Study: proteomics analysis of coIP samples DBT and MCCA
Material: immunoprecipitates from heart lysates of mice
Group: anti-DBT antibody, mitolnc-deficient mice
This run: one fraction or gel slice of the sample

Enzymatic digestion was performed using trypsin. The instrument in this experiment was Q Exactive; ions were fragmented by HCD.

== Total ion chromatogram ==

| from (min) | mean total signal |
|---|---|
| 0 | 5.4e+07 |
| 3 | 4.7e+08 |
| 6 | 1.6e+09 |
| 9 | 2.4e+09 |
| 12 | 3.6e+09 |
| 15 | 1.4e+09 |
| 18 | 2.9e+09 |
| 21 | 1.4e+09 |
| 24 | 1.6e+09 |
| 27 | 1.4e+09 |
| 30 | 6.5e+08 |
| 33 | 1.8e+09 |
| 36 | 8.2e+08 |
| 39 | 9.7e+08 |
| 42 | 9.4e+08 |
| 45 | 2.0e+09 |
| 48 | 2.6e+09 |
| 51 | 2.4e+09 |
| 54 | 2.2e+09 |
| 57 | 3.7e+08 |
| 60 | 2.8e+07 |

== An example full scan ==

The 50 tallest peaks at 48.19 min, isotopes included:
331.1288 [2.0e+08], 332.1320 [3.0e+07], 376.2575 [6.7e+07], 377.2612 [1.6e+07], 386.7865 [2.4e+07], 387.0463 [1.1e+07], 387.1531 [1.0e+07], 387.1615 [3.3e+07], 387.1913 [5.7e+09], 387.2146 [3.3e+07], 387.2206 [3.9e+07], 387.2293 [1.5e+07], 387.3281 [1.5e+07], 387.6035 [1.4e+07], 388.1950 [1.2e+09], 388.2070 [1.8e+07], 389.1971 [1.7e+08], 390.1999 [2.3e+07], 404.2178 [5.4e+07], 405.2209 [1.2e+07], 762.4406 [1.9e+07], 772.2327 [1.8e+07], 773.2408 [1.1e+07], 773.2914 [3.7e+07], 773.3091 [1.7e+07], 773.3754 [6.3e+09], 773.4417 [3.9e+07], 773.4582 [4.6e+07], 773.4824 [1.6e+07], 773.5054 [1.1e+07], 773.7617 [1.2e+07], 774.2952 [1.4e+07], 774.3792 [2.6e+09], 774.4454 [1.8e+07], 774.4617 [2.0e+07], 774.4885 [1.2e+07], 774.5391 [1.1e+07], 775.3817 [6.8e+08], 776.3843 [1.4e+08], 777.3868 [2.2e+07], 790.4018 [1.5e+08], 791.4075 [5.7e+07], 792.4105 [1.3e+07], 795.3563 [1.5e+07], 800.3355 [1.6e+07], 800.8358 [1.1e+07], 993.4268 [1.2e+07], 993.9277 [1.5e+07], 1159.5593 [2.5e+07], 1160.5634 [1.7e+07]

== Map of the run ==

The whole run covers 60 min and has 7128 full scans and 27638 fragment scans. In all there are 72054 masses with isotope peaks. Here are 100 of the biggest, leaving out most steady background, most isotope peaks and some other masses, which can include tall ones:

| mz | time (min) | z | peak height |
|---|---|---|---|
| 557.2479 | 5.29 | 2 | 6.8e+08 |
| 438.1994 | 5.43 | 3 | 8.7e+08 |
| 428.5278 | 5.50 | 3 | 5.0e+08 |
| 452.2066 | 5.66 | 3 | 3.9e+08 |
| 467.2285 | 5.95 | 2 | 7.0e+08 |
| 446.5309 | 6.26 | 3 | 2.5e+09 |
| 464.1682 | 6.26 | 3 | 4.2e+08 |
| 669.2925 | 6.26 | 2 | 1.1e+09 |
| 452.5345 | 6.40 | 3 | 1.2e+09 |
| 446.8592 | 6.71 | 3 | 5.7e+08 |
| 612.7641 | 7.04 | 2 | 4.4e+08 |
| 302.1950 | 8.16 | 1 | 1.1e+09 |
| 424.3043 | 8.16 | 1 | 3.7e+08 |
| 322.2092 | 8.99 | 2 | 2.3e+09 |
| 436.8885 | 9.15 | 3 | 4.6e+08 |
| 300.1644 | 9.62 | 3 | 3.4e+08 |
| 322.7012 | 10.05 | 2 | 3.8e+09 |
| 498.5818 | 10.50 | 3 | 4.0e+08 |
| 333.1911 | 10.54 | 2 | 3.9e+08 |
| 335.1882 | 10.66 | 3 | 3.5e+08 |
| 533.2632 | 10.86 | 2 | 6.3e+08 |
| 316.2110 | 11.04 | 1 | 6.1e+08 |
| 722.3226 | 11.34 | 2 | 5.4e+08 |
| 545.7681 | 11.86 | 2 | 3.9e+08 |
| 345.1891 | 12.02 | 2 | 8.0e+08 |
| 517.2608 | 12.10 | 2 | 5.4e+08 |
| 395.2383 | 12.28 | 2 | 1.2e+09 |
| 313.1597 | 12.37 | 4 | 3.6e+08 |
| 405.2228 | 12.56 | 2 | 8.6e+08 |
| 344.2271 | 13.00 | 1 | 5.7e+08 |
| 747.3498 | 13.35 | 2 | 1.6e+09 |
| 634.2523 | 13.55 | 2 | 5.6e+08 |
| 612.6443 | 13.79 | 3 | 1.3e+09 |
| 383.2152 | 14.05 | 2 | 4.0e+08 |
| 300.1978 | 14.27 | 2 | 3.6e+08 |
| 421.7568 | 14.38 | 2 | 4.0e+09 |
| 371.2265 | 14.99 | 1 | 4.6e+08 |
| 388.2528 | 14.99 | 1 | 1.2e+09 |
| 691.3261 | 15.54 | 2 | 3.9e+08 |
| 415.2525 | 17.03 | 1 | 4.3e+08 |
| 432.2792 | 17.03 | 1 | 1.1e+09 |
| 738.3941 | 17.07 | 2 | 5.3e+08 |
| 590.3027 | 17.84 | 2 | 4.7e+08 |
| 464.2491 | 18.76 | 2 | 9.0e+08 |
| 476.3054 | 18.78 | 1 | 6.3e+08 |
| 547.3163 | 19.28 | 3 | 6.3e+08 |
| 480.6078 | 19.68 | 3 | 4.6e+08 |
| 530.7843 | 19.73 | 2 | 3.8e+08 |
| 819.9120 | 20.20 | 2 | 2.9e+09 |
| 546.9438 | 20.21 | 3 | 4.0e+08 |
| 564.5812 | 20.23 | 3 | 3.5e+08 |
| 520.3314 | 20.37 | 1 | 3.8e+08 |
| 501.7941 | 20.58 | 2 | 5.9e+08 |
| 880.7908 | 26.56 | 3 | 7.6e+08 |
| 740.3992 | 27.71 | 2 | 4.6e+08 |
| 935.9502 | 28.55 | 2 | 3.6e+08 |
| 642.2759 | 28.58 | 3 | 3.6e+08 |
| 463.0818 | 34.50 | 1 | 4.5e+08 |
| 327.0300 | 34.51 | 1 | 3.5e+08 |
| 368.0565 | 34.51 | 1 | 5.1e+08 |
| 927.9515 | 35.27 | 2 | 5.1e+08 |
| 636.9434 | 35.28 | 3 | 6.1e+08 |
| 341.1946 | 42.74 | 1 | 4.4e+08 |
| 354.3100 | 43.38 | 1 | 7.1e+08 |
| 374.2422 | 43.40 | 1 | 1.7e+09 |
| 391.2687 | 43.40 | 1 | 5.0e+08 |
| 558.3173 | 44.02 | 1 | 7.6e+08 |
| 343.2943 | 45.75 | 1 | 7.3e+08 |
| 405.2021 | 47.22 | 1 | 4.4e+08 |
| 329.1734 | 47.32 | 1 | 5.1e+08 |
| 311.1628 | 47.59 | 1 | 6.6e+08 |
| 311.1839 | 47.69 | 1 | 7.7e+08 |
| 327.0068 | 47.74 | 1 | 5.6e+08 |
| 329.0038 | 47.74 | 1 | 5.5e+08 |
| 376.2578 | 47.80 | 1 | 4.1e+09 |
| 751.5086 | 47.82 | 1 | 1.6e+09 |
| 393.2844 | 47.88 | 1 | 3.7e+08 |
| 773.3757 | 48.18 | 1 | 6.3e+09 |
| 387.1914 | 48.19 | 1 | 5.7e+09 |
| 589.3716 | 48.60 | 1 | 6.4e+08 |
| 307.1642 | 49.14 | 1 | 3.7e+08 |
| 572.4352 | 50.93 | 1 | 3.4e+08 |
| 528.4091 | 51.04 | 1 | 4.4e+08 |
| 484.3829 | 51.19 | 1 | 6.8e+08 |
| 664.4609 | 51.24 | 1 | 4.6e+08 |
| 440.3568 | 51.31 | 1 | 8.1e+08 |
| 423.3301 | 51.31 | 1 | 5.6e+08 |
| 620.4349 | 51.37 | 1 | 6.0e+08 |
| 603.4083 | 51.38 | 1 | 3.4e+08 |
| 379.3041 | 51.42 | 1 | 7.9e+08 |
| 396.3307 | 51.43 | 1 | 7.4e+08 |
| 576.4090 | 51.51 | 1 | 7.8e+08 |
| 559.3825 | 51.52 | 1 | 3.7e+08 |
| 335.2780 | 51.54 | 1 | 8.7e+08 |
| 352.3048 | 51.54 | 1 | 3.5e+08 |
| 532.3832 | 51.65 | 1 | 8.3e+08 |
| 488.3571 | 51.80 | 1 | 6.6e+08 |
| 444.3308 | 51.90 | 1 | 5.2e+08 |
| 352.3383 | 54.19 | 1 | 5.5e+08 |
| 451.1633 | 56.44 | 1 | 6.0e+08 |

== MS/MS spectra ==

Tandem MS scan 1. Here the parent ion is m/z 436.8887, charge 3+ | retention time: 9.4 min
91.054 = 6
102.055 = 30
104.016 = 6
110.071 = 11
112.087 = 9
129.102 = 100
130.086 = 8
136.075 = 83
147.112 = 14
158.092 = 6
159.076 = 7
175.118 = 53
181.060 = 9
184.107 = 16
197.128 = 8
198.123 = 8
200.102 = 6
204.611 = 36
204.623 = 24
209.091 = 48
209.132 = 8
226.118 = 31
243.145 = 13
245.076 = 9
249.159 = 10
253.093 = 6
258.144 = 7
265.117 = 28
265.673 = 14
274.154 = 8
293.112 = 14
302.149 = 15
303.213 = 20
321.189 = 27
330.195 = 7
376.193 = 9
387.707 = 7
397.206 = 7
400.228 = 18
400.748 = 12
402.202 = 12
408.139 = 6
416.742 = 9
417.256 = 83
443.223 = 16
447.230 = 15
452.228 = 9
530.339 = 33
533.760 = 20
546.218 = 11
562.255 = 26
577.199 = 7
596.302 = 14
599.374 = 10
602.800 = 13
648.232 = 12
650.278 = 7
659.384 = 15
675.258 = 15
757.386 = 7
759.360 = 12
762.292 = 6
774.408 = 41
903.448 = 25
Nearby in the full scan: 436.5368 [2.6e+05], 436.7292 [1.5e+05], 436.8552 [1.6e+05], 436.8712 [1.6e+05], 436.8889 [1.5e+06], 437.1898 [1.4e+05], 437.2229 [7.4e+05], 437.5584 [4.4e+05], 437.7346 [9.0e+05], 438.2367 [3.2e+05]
Peak identities:
| m/z | ion |
|---|---|
| 175.118 | y1+ |
| 303.213 | y2+ |
| 417.256 | y3+ |
| 209.132 | y3++ |
| 530.339 | y4+ |
| 265.673 | y4++ |
| 659.384 | y5+ |
| 330.195 | y5++ |
| 774.408 | y6+ |
| 387.707 | y6++ |
| 903.448 | y7+ |
| 452.228 | y7++ |
| 533.760 | y8++ |
| 243.145 | b2+ |
| 650.278 | b5+ |
| 158.092 | y1-NH3+ |
| 400.228 | y3-NH3+ |
| 321.189 | y5-H2O++ |
| 757.386 | y6-NH3+ |
| 443.223 | y7-H2O++ |
| 226.118 | b2-NH3+ |
| 762.292 | b6-NH3+ |
| 245.076 | int(ED) |
| 265.117 | int(YE-CO) |
| 293.112 | int(YE) |
| 408.139 | int(YED) |
| 102.055 | imm E |
| 112.087 | imm R-NH3 |
| 136.075 | imm Y |
Peptide: NKYEDEINKR
Probability: 0.99
Protein: Keratin, type II cytoskeletal 1 (KRT1, P04264, Homo sapiens) (or a close relative), a common contaminant

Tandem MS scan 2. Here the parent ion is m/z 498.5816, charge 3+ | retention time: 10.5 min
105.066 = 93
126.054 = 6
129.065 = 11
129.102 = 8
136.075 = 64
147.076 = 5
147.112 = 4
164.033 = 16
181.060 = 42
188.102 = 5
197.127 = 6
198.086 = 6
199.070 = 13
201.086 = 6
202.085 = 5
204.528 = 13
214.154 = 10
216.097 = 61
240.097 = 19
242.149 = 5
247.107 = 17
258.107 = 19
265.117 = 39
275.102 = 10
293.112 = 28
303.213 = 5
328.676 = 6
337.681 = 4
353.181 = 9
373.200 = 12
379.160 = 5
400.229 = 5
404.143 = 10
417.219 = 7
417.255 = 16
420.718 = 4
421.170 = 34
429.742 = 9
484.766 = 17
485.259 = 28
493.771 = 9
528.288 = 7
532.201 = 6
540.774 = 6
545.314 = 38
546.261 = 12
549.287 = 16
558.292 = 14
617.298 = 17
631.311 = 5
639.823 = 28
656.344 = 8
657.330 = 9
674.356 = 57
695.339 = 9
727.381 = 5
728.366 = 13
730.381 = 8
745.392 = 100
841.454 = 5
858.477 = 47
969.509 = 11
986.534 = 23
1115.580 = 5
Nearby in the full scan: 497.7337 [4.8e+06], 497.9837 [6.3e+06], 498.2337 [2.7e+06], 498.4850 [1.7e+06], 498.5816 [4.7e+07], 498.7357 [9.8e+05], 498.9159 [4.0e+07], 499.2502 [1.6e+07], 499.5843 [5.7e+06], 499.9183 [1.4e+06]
Peak identities:
| m/z | ion |
|---|---|
| 147.112 | y1+ |
| 303.213 | y2+ |
| 417.255 | y3+ |
| 545.314 | y4+ |
| 674.356 | y5+ |
| 337.681 | y5++ |
| 745.392 | y6+ |
| 373.200 | y6++ |
| 858.477 | y7+ |
| 429.742 | y7++ |
| 986.534 | y8+ |
| 493.771 | y8++ |
| 1115.580 | y9+ |
| 558.292 | y9++ |
| 639.823 | y10++ |
| 216.097 | b2+ |
| 379.160 | b3+ |
| 129.102 | y1-H2O+ |
| 400.229 | y3-NH3+ |
| 528.288 | y4-NH3+ |
| 656.344 | y5-H2O+ |
| 657.330 | y5-NH3+ |
| 328.676 | y5-H2O++ |
| 727.381 | y6-H2O+ |
| 728.366 | y6-NH3+ |
| 841.454 | y7-NH3+ |
| 969.509 | y8-NH3+ |
| 484.766 | y8-H2O++ |
| 485.259 | y8-NH3++ |
| 549.287 | y9-H2O++ |
| 631.311 | y10-NH3++ |
| 695.339 | y11-NH3++ |
| 198.086 | b2-H2O+ |
| 199.070 | b2-NH3+ |
| 188.102 | a2+ |
| 201.086 | int(AE) |
| 214.154 | int(QL-CO) |
| 240.097 | int(EQ-H2O) |
| 242.149 | int(QL) |
| 258.107 | int(EQ) |
| 265.117 | int(YE-CO) |
| 275.102 | int(YE-H2O) |
| 293.112 | int(YE) |
| 421.170 | int(QYE) |
| 136.075 | imm Y |
Peptide: SQYEQLAEQNRK
Probability: 0.99
Protein: Keratin, type I cytoskeletal 10 (KRT10, P13645, Homo sapiens) (or a close relative), a common contaminant

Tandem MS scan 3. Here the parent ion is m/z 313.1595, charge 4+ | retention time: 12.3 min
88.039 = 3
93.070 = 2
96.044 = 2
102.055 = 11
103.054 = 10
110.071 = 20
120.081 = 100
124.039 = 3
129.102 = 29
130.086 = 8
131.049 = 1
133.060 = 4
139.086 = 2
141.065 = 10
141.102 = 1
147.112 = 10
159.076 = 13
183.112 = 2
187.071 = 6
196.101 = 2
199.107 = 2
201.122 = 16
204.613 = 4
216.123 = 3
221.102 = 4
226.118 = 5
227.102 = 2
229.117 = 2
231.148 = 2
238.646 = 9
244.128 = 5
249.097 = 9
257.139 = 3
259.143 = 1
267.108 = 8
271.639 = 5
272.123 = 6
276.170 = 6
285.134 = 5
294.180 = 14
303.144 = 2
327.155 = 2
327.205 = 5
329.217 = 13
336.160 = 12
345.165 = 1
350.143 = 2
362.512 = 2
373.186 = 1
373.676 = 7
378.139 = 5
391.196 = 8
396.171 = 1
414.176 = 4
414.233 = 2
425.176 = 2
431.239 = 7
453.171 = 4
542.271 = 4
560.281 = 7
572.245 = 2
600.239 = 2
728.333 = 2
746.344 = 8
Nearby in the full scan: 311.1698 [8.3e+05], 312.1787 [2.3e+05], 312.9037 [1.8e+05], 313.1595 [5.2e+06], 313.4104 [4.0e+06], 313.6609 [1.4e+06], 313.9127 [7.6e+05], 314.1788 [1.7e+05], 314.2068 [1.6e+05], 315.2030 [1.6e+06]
Peak identities:
| m/z | ion |
|---|---|
| 147.112 | y1+ |
| 294.180 | y2+ |
| 431.239 | y3+ |
| 216.123 | y3++ |
| 560.281 | y4+ |
| 345.165 | y5++ |
| 746.344 | y6+ |
| 373.676 | y6++ |
| 276.170 | b2+ |
| 391.196 | b3+ |
| 196.101 | b3++ |
| 129.102 | y1-H2O+ |
| 130.086 | y1-NH3+ |
| 542.271 | y4-H2O+ |
| 271.639 | y4-H2O++ |
| 336.160 | y5-H2O++ |
| 728.333 | y6-H2O+ |
| 259.143 | b2-NH3+ |
| 373.186 | b3-H2O+ |
| 244.128 | b4-NH3++ |
| 159.076 | int(GE-CO) |
| 187.071 | int(GE) |
| 201.122 | int(DL-CO) |
| 229.117 | int(DL) |
| 249.097 | int(EH-H2O) |
| 257.139 | int(HF-CO) |
| 267.108 | int(EH) |
| 285.134 | int(HF) |
| 414.176 | int(EHF) |
| 414.233 | int(KDLG) |
| 453.171 | int(GEEH) |
| 88.039 | imm D |
| 102.055 | imm E |
| 110.071 | imm H |
| 120.081 | imm F |
Peptide: FKDLGEEHFK
Probability: 0.99
Protein: Albumin (ALB, P02769, Bos taurus), a common contaminant

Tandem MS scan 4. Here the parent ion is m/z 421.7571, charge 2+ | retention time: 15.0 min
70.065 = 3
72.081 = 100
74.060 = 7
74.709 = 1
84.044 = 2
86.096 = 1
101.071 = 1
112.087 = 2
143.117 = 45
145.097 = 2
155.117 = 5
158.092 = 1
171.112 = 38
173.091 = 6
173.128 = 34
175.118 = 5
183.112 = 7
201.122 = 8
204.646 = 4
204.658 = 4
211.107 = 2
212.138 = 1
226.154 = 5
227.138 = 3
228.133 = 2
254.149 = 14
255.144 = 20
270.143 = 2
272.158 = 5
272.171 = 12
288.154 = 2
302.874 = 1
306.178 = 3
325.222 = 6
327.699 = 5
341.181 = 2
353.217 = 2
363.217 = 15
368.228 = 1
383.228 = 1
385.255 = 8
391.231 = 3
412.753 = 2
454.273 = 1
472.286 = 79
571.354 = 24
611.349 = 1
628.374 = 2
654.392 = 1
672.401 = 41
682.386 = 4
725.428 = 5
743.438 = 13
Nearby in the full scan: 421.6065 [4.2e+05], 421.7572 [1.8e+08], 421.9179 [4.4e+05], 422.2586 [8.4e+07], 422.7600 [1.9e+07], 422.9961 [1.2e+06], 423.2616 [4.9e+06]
Peak identities:
| m/z | ion |
|---|---|
| 175.118 | y1+ |
| 272.171 | y2+ |
| 385.255 | y3+ |
| 472.286 | y4+ |
| 672.401 | y6+ |
| 743.438 | y7+ |
| 171.112 | b2+ |
| 272.158 | b3+ |
| 158.092 | y1-NH3+ |
| 255.144 | y2-NH3+ |
| 368.228 | y3-NH3+ |
| 454.273 | y4-H2O+ |
| 228.133 | y4-NH3++ |
| 654.392 | y6-H2O+ |
| 327.699 | y6-H2O++ |
| 725.428 | y7-H2O+ |
| 363.217 | y7-H2O++ |
| 254.149 | b3-H2O+ |
| 353.217 | b4-H2O+ |
| 143.117 | a2+ |
| 412.753 | precursor-H2O++ |
| 145.097 | int(AT-CO) |
| 173.091 | int(AT) |
| 173.128 | int(TV-CO) |
| 183.112 | int(TV-H2O) |
| 201.122 | int(TV) |
| 270.143 | int(TVS-H2O) |
| 288.154 | int(TVS) |
| 70.065 | imm P |
| 72.081 | imm V |
| 74.060 | imm T |
| 86.096 | imm L/I |
| 112.087 | imm R-NH3 |
Peptide: VATVSLPR
Probability: 0.99
Protein: Trypsin (P00761, Sus scrofa), a common contaminant

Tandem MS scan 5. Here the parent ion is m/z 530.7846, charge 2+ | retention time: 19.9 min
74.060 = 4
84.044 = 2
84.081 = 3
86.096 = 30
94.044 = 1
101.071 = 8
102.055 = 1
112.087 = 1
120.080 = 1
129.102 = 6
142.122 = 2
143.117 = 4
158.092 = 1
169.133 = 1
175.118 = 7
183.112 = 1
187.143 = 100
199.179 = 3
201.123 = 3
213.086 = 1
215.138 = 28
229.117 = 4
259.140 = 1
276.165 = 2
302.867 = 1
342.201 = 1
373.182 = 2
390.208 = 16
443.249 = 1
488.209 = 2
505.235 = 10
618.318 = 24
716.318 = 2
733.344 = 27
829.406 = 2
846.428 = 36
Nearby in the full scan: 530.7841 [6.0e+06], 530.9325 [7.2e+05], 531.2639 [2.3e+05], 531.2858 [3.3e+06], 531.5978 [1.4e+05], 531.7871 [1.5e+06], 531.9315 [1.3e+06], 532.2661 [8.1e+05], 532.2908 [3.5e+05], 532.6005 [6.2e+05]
Peak identities:
| m/z | ion |
|---|---|
| 175.118 | y1+ |
| 276.165 | y2+ |
| 390.208 | y3+ |
| 505.235 | y4+ |
| 618.318 | y5+ |
| 733.344 | y6+ |
| 846.428 | y7+ |
| 215.138 | b2+ |
| 443.249 | b4+ |
| 158.092 | y1-NH3+ |
| 259.140 | y2-NH3+ |
| 373.182 | y3-NH3+ |
| 488.209 | y4-NH3+ |
| 716.318 | y6-NH3+ |
| 829.406 | y7-NH3+ |
| 74.060 | a1+ |
| 187.143 | a2+ |
| 201.123 | int(LD-CO) |
| 229.117 | int(LD) |
| 342.201 | int(LLD) |
| 86.096 | imm L/I |
| 112.087 | imm R-NH3 |
Peptide: TLLDIDNTR
Probability: 0.99
Protein: Keratin, type I cytoskeletal 9 (KRT9, P35527, Homo sapiens) (or a close relative), a common contaminant

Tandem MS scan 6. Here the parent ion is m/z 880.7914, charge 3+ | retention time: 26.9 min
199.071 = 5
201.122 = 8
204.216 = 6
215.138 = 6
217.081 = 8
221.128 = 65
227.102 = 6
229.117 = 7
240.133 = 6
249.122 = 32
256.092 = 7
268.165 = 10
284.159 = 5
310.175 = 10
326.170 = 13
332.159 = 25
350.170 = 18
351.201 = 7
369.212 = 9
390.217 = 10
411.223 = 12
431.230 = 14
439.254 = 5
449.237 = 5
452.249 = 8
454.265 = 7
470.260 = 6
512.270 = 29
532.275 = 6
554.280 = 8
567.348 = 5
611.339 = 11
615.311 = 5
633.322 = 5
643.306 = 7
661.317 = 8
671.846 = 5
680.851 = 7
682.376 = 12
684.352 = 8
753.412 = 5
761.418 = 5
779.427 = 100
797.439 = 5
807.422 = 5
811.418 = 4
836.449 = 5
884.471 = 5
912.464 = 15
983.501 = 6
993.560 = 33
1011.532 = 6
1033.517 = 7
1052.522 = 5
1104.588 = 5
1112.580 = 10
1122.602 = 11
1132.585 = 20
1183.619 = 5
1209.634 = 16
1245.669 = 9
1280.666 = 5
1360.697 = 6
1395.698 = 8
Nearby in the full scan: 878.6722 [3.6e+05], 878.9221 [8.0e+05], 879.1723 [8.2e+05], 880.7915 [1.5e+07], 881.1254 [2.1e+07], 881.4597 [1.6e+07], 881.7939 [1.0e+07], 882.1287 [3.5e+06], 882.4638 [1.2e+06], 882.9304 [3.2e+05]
Peak identities:
| m/z | ion |
|---|---|
| 310.175 | y2+ |
| 411.223 | y3+ |
| 512.270 | y4+ |
| 611.339 | y5+ |
| 682.376 | y6+ |
| 779.427 | y7+ |
| 390.217 | y7++ |
| 993.560 | y9+ |
| 1122.602 | y10+ |
| 1209.634 | y11+ |
| 1280.666 | y12+ |
| 1395.698 | y13+ |
| 249.122 | b2+ |
| 350.170 | b3+ |
| 449.237 | b4+ |
| 807.422 | b7+ |
| 1033.517 | b9+ |
| 1132.585 | b10+ |
| 1245.669 | b11+ |
| 1360.697 | b12+ |
| 680.851 | b12++ |
| 761.418 | y7-H2O+ |
| 1104.588 | y10-H2O+ |
| 332.159 | b3-H2O+ |
| 431.230 | b4-H2O+ |
| 532.275 | b5-H2O+ |
| 661.317 | b6-H2O+ |
| 671.846 | b12-H2O++ |
| 221.128 | a2+ |
| 199.071 | int(SE-H2O) |
| 201.122 | int(TV) |
| 215.138 | int(LT) |
| 217.081 | int(SE) |
| 227.102 | int(PE) |
| 229.117 | int(EV) |
| 268.165 | int(PAV) |
| 326.170 | int(PEV) |
| 369.212 | int(TPAV) |
| 439.254 | int(PEVI) |
| 454.265 | int(KPEV) |
| 470.260 | int(PAVTT) |
| 554.280 | int(PEVID) |
| 633.322 | int(PAVTTY) |
Peptide: TFTVTEKPEVIDASELTPAVTTYK
Probability: 0.99
Protein: Immunoglobulin G-binding protein G (spg, P06654, Streptococcus sp.), a common contaminant

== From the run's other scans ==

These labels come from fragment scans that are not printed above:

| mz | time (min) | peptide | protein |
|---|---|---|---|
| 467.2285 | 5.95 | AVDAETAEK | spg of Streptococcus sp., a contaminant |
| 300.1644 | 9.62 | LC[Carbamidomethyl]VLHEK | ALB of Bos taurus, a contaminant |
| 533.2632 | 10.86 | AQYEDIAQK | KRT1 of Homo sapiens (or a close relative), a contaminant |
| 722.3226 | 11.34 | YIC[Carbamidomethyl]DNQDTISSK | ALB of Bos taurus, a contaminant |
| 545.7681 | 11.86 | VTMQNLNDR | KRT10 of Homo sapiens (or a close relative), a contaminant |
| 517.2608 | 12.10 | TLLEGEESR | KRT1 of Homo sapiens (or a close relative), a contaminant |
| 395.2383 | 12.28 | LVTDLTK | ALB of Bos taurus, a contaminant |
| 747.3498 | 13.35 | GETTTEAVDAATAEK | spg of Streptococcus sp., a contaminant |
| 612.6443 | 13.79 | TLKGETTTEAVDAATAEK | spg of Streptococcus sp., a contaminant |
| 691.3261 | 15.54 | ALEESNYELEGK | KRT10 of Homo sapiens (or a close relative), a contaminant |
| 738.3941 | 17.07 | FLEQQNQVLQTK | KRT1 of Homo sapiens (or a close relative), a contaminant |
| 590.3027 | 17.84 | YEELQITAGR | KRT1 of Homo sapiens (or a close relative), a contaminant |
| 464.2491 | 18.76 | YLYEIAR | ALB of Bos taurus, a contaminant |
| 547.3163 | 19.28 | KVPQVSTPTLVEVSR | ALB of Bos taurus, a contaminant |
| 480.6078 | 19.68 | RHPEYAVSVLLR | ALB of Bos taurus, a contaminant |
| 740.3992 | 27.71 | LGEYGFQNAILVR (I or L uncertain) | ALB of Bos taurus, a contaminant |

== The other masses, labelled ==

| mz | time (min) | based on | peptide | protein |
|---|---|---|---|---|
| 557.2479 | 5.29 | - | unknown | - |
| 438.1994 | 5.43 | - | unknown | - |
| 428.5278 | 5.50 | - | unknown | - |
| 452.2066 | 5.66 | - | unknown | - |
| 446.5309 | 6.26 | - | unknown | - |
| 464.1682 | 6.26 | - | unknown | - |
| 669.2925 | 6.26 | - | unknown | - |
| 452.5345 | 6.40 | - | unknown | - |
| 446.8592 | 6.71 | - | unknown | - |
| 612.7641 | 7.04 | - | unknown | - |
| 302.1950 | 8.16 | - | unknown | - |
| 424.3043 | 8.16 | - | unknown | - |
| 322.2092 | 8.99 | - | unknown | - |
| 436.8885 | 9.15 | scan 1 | NKYEDEINKR | KRT1 of Homo sapiens (or a close relative), a contaminant |
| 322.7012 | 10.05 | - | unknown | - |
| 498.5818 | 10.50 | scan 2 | SQYEQLAEQNRK | KRT10 of Homo sapiens (or a close relative), a contaminant |
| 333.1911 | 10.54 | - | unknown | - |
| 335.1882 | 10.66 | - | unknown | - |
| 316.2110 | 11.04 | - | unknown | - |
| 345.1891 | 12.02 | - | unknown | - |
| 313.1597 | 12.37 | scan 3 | FKDLGEEHFK | ALB of Bos taurus, a contaminant |
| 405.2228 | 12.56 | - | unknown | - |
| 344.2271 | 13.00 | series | likely a PEG-type polymer or detergent, one of a series with steps of C2H4O | - |
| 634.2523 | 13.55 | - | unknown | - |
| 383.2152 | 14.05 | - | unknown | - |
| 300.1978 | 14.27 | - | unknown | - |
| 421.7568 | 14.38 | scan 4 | VATVSLPR | Trypsin (P00761) of Sus scrofa, a contaminant |
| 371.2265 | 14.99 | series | likely a PEG-type polymer or detergent, one of a series with steps of C2H4O | - |
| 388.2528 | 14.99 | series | likely a PEG-type polymer or detergent, one of a series with steps of C2H4O | - |
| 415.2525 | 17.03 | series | likely a PEG-type polymer or detergent, one of a series with steps of C2H4O | - |
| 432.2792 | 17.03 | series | likely a PEG-type polymer or detergent, one of a series with steps of C2H4O | - |
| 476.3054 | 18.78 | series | likely a PEG-type polymer or detergent, one of a series with steps of C2H4O | - |
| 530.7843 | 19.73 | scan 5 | TLLDIDNTR | KRT9 of Homo sapiens (or a close relative), a contaminant |
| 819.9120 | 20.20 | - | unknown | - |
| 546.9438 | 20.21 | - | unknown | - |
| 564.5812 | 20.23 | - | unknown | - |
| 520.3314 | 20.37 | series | likely a PEG-type polymer or detergent, one of a series with steps of C2H4O | - |
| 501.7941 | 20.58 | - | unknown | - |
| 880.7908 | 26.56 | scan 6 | TFTVTEKPEVIDASELTPAVTTYK | spg of Streptococcus sp., a contaminant |
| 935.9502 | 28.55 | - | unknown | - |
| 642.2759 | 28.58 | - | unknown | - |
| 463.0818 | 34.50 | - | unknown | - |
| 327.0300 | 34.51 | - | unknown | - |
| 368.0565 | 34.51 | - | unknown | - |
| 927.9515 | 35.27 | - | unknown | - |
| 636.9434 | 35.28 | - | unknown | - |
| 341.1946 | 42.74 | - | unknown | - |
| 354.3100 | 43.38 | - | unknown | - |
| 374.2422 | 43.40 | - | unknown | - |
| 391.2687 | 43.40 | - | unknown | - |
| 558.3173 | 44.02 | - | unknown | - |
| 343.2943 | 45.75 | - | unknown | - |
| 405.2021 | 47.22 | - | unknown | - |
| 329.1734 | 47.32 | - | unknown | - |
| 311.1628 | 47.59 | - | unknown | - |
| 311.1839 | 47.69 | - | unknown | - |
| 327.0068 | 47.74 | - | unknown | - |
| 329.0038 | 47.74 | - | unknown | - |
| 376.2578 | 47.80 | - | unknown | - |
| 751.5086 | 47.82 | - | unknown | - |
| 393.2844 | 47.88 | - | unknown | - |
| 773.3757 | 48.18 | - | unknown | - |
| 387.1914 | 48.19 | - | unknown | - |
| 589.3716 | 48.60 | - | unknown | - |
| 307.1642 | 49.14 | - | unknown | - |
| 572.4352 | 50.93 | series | likely a PEG-type polymer or detergent, one of a series with steps of C2H4O | - |
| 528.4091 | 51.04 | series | likely a PEG-type polymer or detergent, one of a series with steps of C2H4O | - |
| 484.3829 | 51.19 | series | likely a PEG-type polymer or detergent, one of a series with steps of C2H4O | - |
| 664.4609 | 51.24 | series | likely a PEG-type polymer or detergent, one of a series with steps of C2H4O | - |
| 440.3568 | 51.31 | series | likely a PEG-type polymer or detergent, one of a series with steps of C2H4O | - |
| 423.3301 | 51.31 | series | likely a PEG-type polymer or detergent, one of a series with steps of C2H4O | - |
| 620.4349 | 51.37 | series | likely a PEG-type polymer or detergent, one of a series with steps of C2H4O | - |
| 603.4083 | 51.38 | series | likely a PEG-type polymer or detergent, one of a series with steps of C2H4O | - |
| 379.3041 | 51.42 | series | likely a PEG-type polymer or detergent, one of a series with steps of C2H4O | - |
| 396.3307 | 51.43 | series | likely a PEG-type polymer or detergent, one of a series with steps of C2H4O | - |
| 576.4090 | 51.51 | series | likely a PEG-type polymer or detergent, one of a series with steps of C2H4O | - |
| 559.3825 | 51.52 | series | likely a PEG-type polymer or detergent, one of a series with steps of C2H4O | - |
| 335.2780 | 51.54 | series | likely a PEG-type polymer or detergent, one of a series with steps of C2H4O | - |
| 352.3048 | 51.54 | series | likely a PEG-type polymer or detergent, one of a series with steps of C2H4O | - |
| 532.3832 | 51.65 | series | likely a PEG-type polymer or detergent, one of a series with steps of C2H4O | - |
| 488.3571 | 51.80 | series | likely a PEG-type polymer or detergent, one of a series with steps of C2H4O | - |
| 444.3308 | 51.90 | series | likely a PEG-type polymer or detergent, one of a series with steps of C2H4O | - |
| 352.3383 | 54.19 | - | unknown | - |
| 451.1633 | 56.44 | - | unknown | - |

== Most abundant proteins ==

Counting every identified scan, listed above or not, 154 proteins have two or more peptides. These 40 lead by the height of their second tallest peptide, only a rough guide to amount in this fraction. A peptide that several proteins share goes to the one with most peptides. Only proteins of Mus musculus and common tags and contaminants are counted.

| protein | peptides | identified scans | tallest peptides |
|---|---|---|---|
| Immunoglobulin G-binding protein G (spg, P06654, Streptococcus sp.), a common contaminant | 57 | 243 | 1.6e+09 1.3e+09 7.6e+08 |
| Albumin (ALB, P02769, Bos taurus), a common contaminant | 100 | 405 | 1.2e+09 1.2e+09 9.0e+08 |
| Keratin, type II cytoskeletal 1 (KRT1, P04264, Homo sapiens), a common contaminant | 67 | 268 | 6.3e+08 5.4e+08 5.3e+08 |
| Keratin, type I cytoskeletal 10 (KRT10, P13645, Homo sapiens), a common contaminant | 50 | 137 | 6.4e+08 4.0e+08 3.9e+08 |
| Keratin, type I cytoskeletal 9 (KRT9, P35527, Homo sapiens), a common contaminant | 43 | 124 | 3.8e+08 1.8e+08 1.7e+08 |
| Keratin, type II cytoskeletal 2 epidermal (KRT2, P35908, Homo sapiens), a common contaminant | 48 | 105 | 2.4e+08 1.7e+08 1.2e+08 |
| Myosin-6 (Myh6, Q02566) | 150 | 374 | 1.1e+08 1.0e+08 9.7e+07 |
| Trypsin (P00761, Sus scrofa), a common contaminant | 13 | 67 | 4.0e+09 5.9e+07 5.6e+07 |
| Keratin, type II cytoskeletal 5 (KRT5, P13647, Homo sapiens), a common contaminant | 33 | 43 | 4.8e+07 4.2e+07 3.8e+07 |
| Titin (Ttn, A2ASS6) | 974 | 1234 | 4.8e+07 3.2e+07 2.1e+07 |
| Keratin, type I cytoskeletal 14 (KRT14, P02533, Homo sapiens), a common contaminant | 29 | 46 | 3.2e+07 3.2e+07 3.1e+07 |
| ADP/ATP translocase 1 (Slc25a4, P48962) | 18 | 22 | 3.8e+07 2.7e+07 2.2e+07 |
| Albumin (ALB, P02768, Homo sapiens), a common contaminant | 6 | 9 | 2.1e+07 1.7e+07 4.3e+06 |
| Basement membrane-specific heparan sulfate proteoglycan core protein (Hspg2, Q05793) | 68 | 85 | 1.6e+07 1.1e+07 8.8e+06 |
| Serotransferrin (TF, Q29443, Bos taurus), a common contaminant | 27 | 34 | 1.4e+07 1.1e+07 7.4e+06 |
| Actin, alpha cardiac muscle 1 (Actc1, P68033) (or a close relative) | 12 | 13 | 9.8e+06 9.6e+06 4.5e+06 |
| Sarcoplasmic/endoplasmic reticulum calcium ATPase 2 (Atp2a2, O55143) | 30 | 44 | 1.0e+07 9.4e+06 8.5e+06 |
| Lipoamide acyltransferase component of branched-chain alpha-keto acid dehydrogenase complex, mitochondrial (Dbt, P53395) | 23 | 27 | 1.5e+07 9.3e+06 7.9e+06 |
| Filaggrin-2 (FLG2, Q5D862, Homo sapiens), a common contaminant | 8 | 9 | 9.3e+06 8.9e+06 4.3e+06 |
| Desmoplakin (Dsp, E9Q557) | 74 | 83 | 9.7e+06 8.7e+06 7.3e+06 |
| Hornerin (HRNR, Q86YZ3, Homo sapiens), a common contaminant | 14 | 23 | 4.8e+07 8.2e+06 2.8e+06 |
| Myosin-9 (Myh9, Q8VDD5) | 60 | 75 | 1.2e+07 8.1e+06 8.0e+06 |
| Collagen alpha-1(I) chain (Col1a1, P11087) | 7 | 9 | 7.7e+06 7.7e+06 2.9e+06 |
| Obscurin (Obscn, A2AAJ9) | 39 | 41 | 7.9e+06 7.2e+06 3.6e+06 |
| Heterogeneous nuclear ribonucleoprotein U (Hnrnpu, Q8VEK3) | 17 | 22 | 7.4e+06 7.2e+06 6.2e+06 |
| ATP synthase F(1) complex subunit alpha, mitochondrial (Atp5f1a, Q03265) | 13 | 15 | 8.4e+06 6.8e+06 6.0e+06 |
| trypsin (Try10, Q792Z1) | 3 | 7 | 9.1e+06 6.4e+06 2.9e+06 |
| Myosin-11 (Myh11, O08638) | 40 | 46 | 7.1e+06 5.9e+06 5.7e+06 |
| Spectrin alpha chain, non-erythrocytic 1 (Sptan1, P16546) | 70 | 76 | 5.9e+06 5.7e+06 5.2e+06 |
| Keratin, type I cytoskeletal 16 (KRT16, P08779, Homo sapiens), a common contaminant | 12 | 12 | 7.7e+06 5.7e+06 5.1e+06 |
| Keratin, type II cytoskeletal 6B (KRT6B, P04259, Homo sapiens), a common contaminant | 12 | 14 | 6.3e+06 5.6e+06 5.4e+06 |
| Keratin, type II cytoskeletal 6A (KRT6A, P02538, Homo sapiens), a common contaminant | 4 | 4 | 7.0e+06 5.6e+06 1.4e+06 |
| Ubiquitin-ribosomal protein eS31 fusion protein (Rps27a, P62983) (or a close relative) | 2 | 2 | 6.3e+06 5.3e+06 |
| Filamin-C (Flnc, Q8VHX6) | 47 | 49 | 6.2e+06 5.2e+06 4.7e+06 |
| Ryanodine receptor 2 (Ryr2, E9Q401) | 60 | 65 | 6.7e+06 5.0e+06 4.1e+06 |
| Glyceraldehyde-3-phosphate dehydrogenase (Gapdh, P16858) | 7 | 10 | 7.5e+06 4.9e+06 2.8e+06 |
| Collagen alpha-2(IV) chain (Col4a2, P08122) | 8 | 8 | 4.7e+06 4.6e+06 3.7e+06 |
| Laminin subunit alpha-2 (Lama2, Q60675) | 34 | 34 | 8.0e+06 4.5e+06 4.0e+06 |
| Collagen alpha-1(IV) chain (Col4a1, P02463) | 3 | 3 | 5.3e+06 4.5e+06 1.6e+06 |
| Junction plakoglobin (Jup, Q02257) | 16 | 19 | 7.3e+06 4.3e+06 4.1e+06 |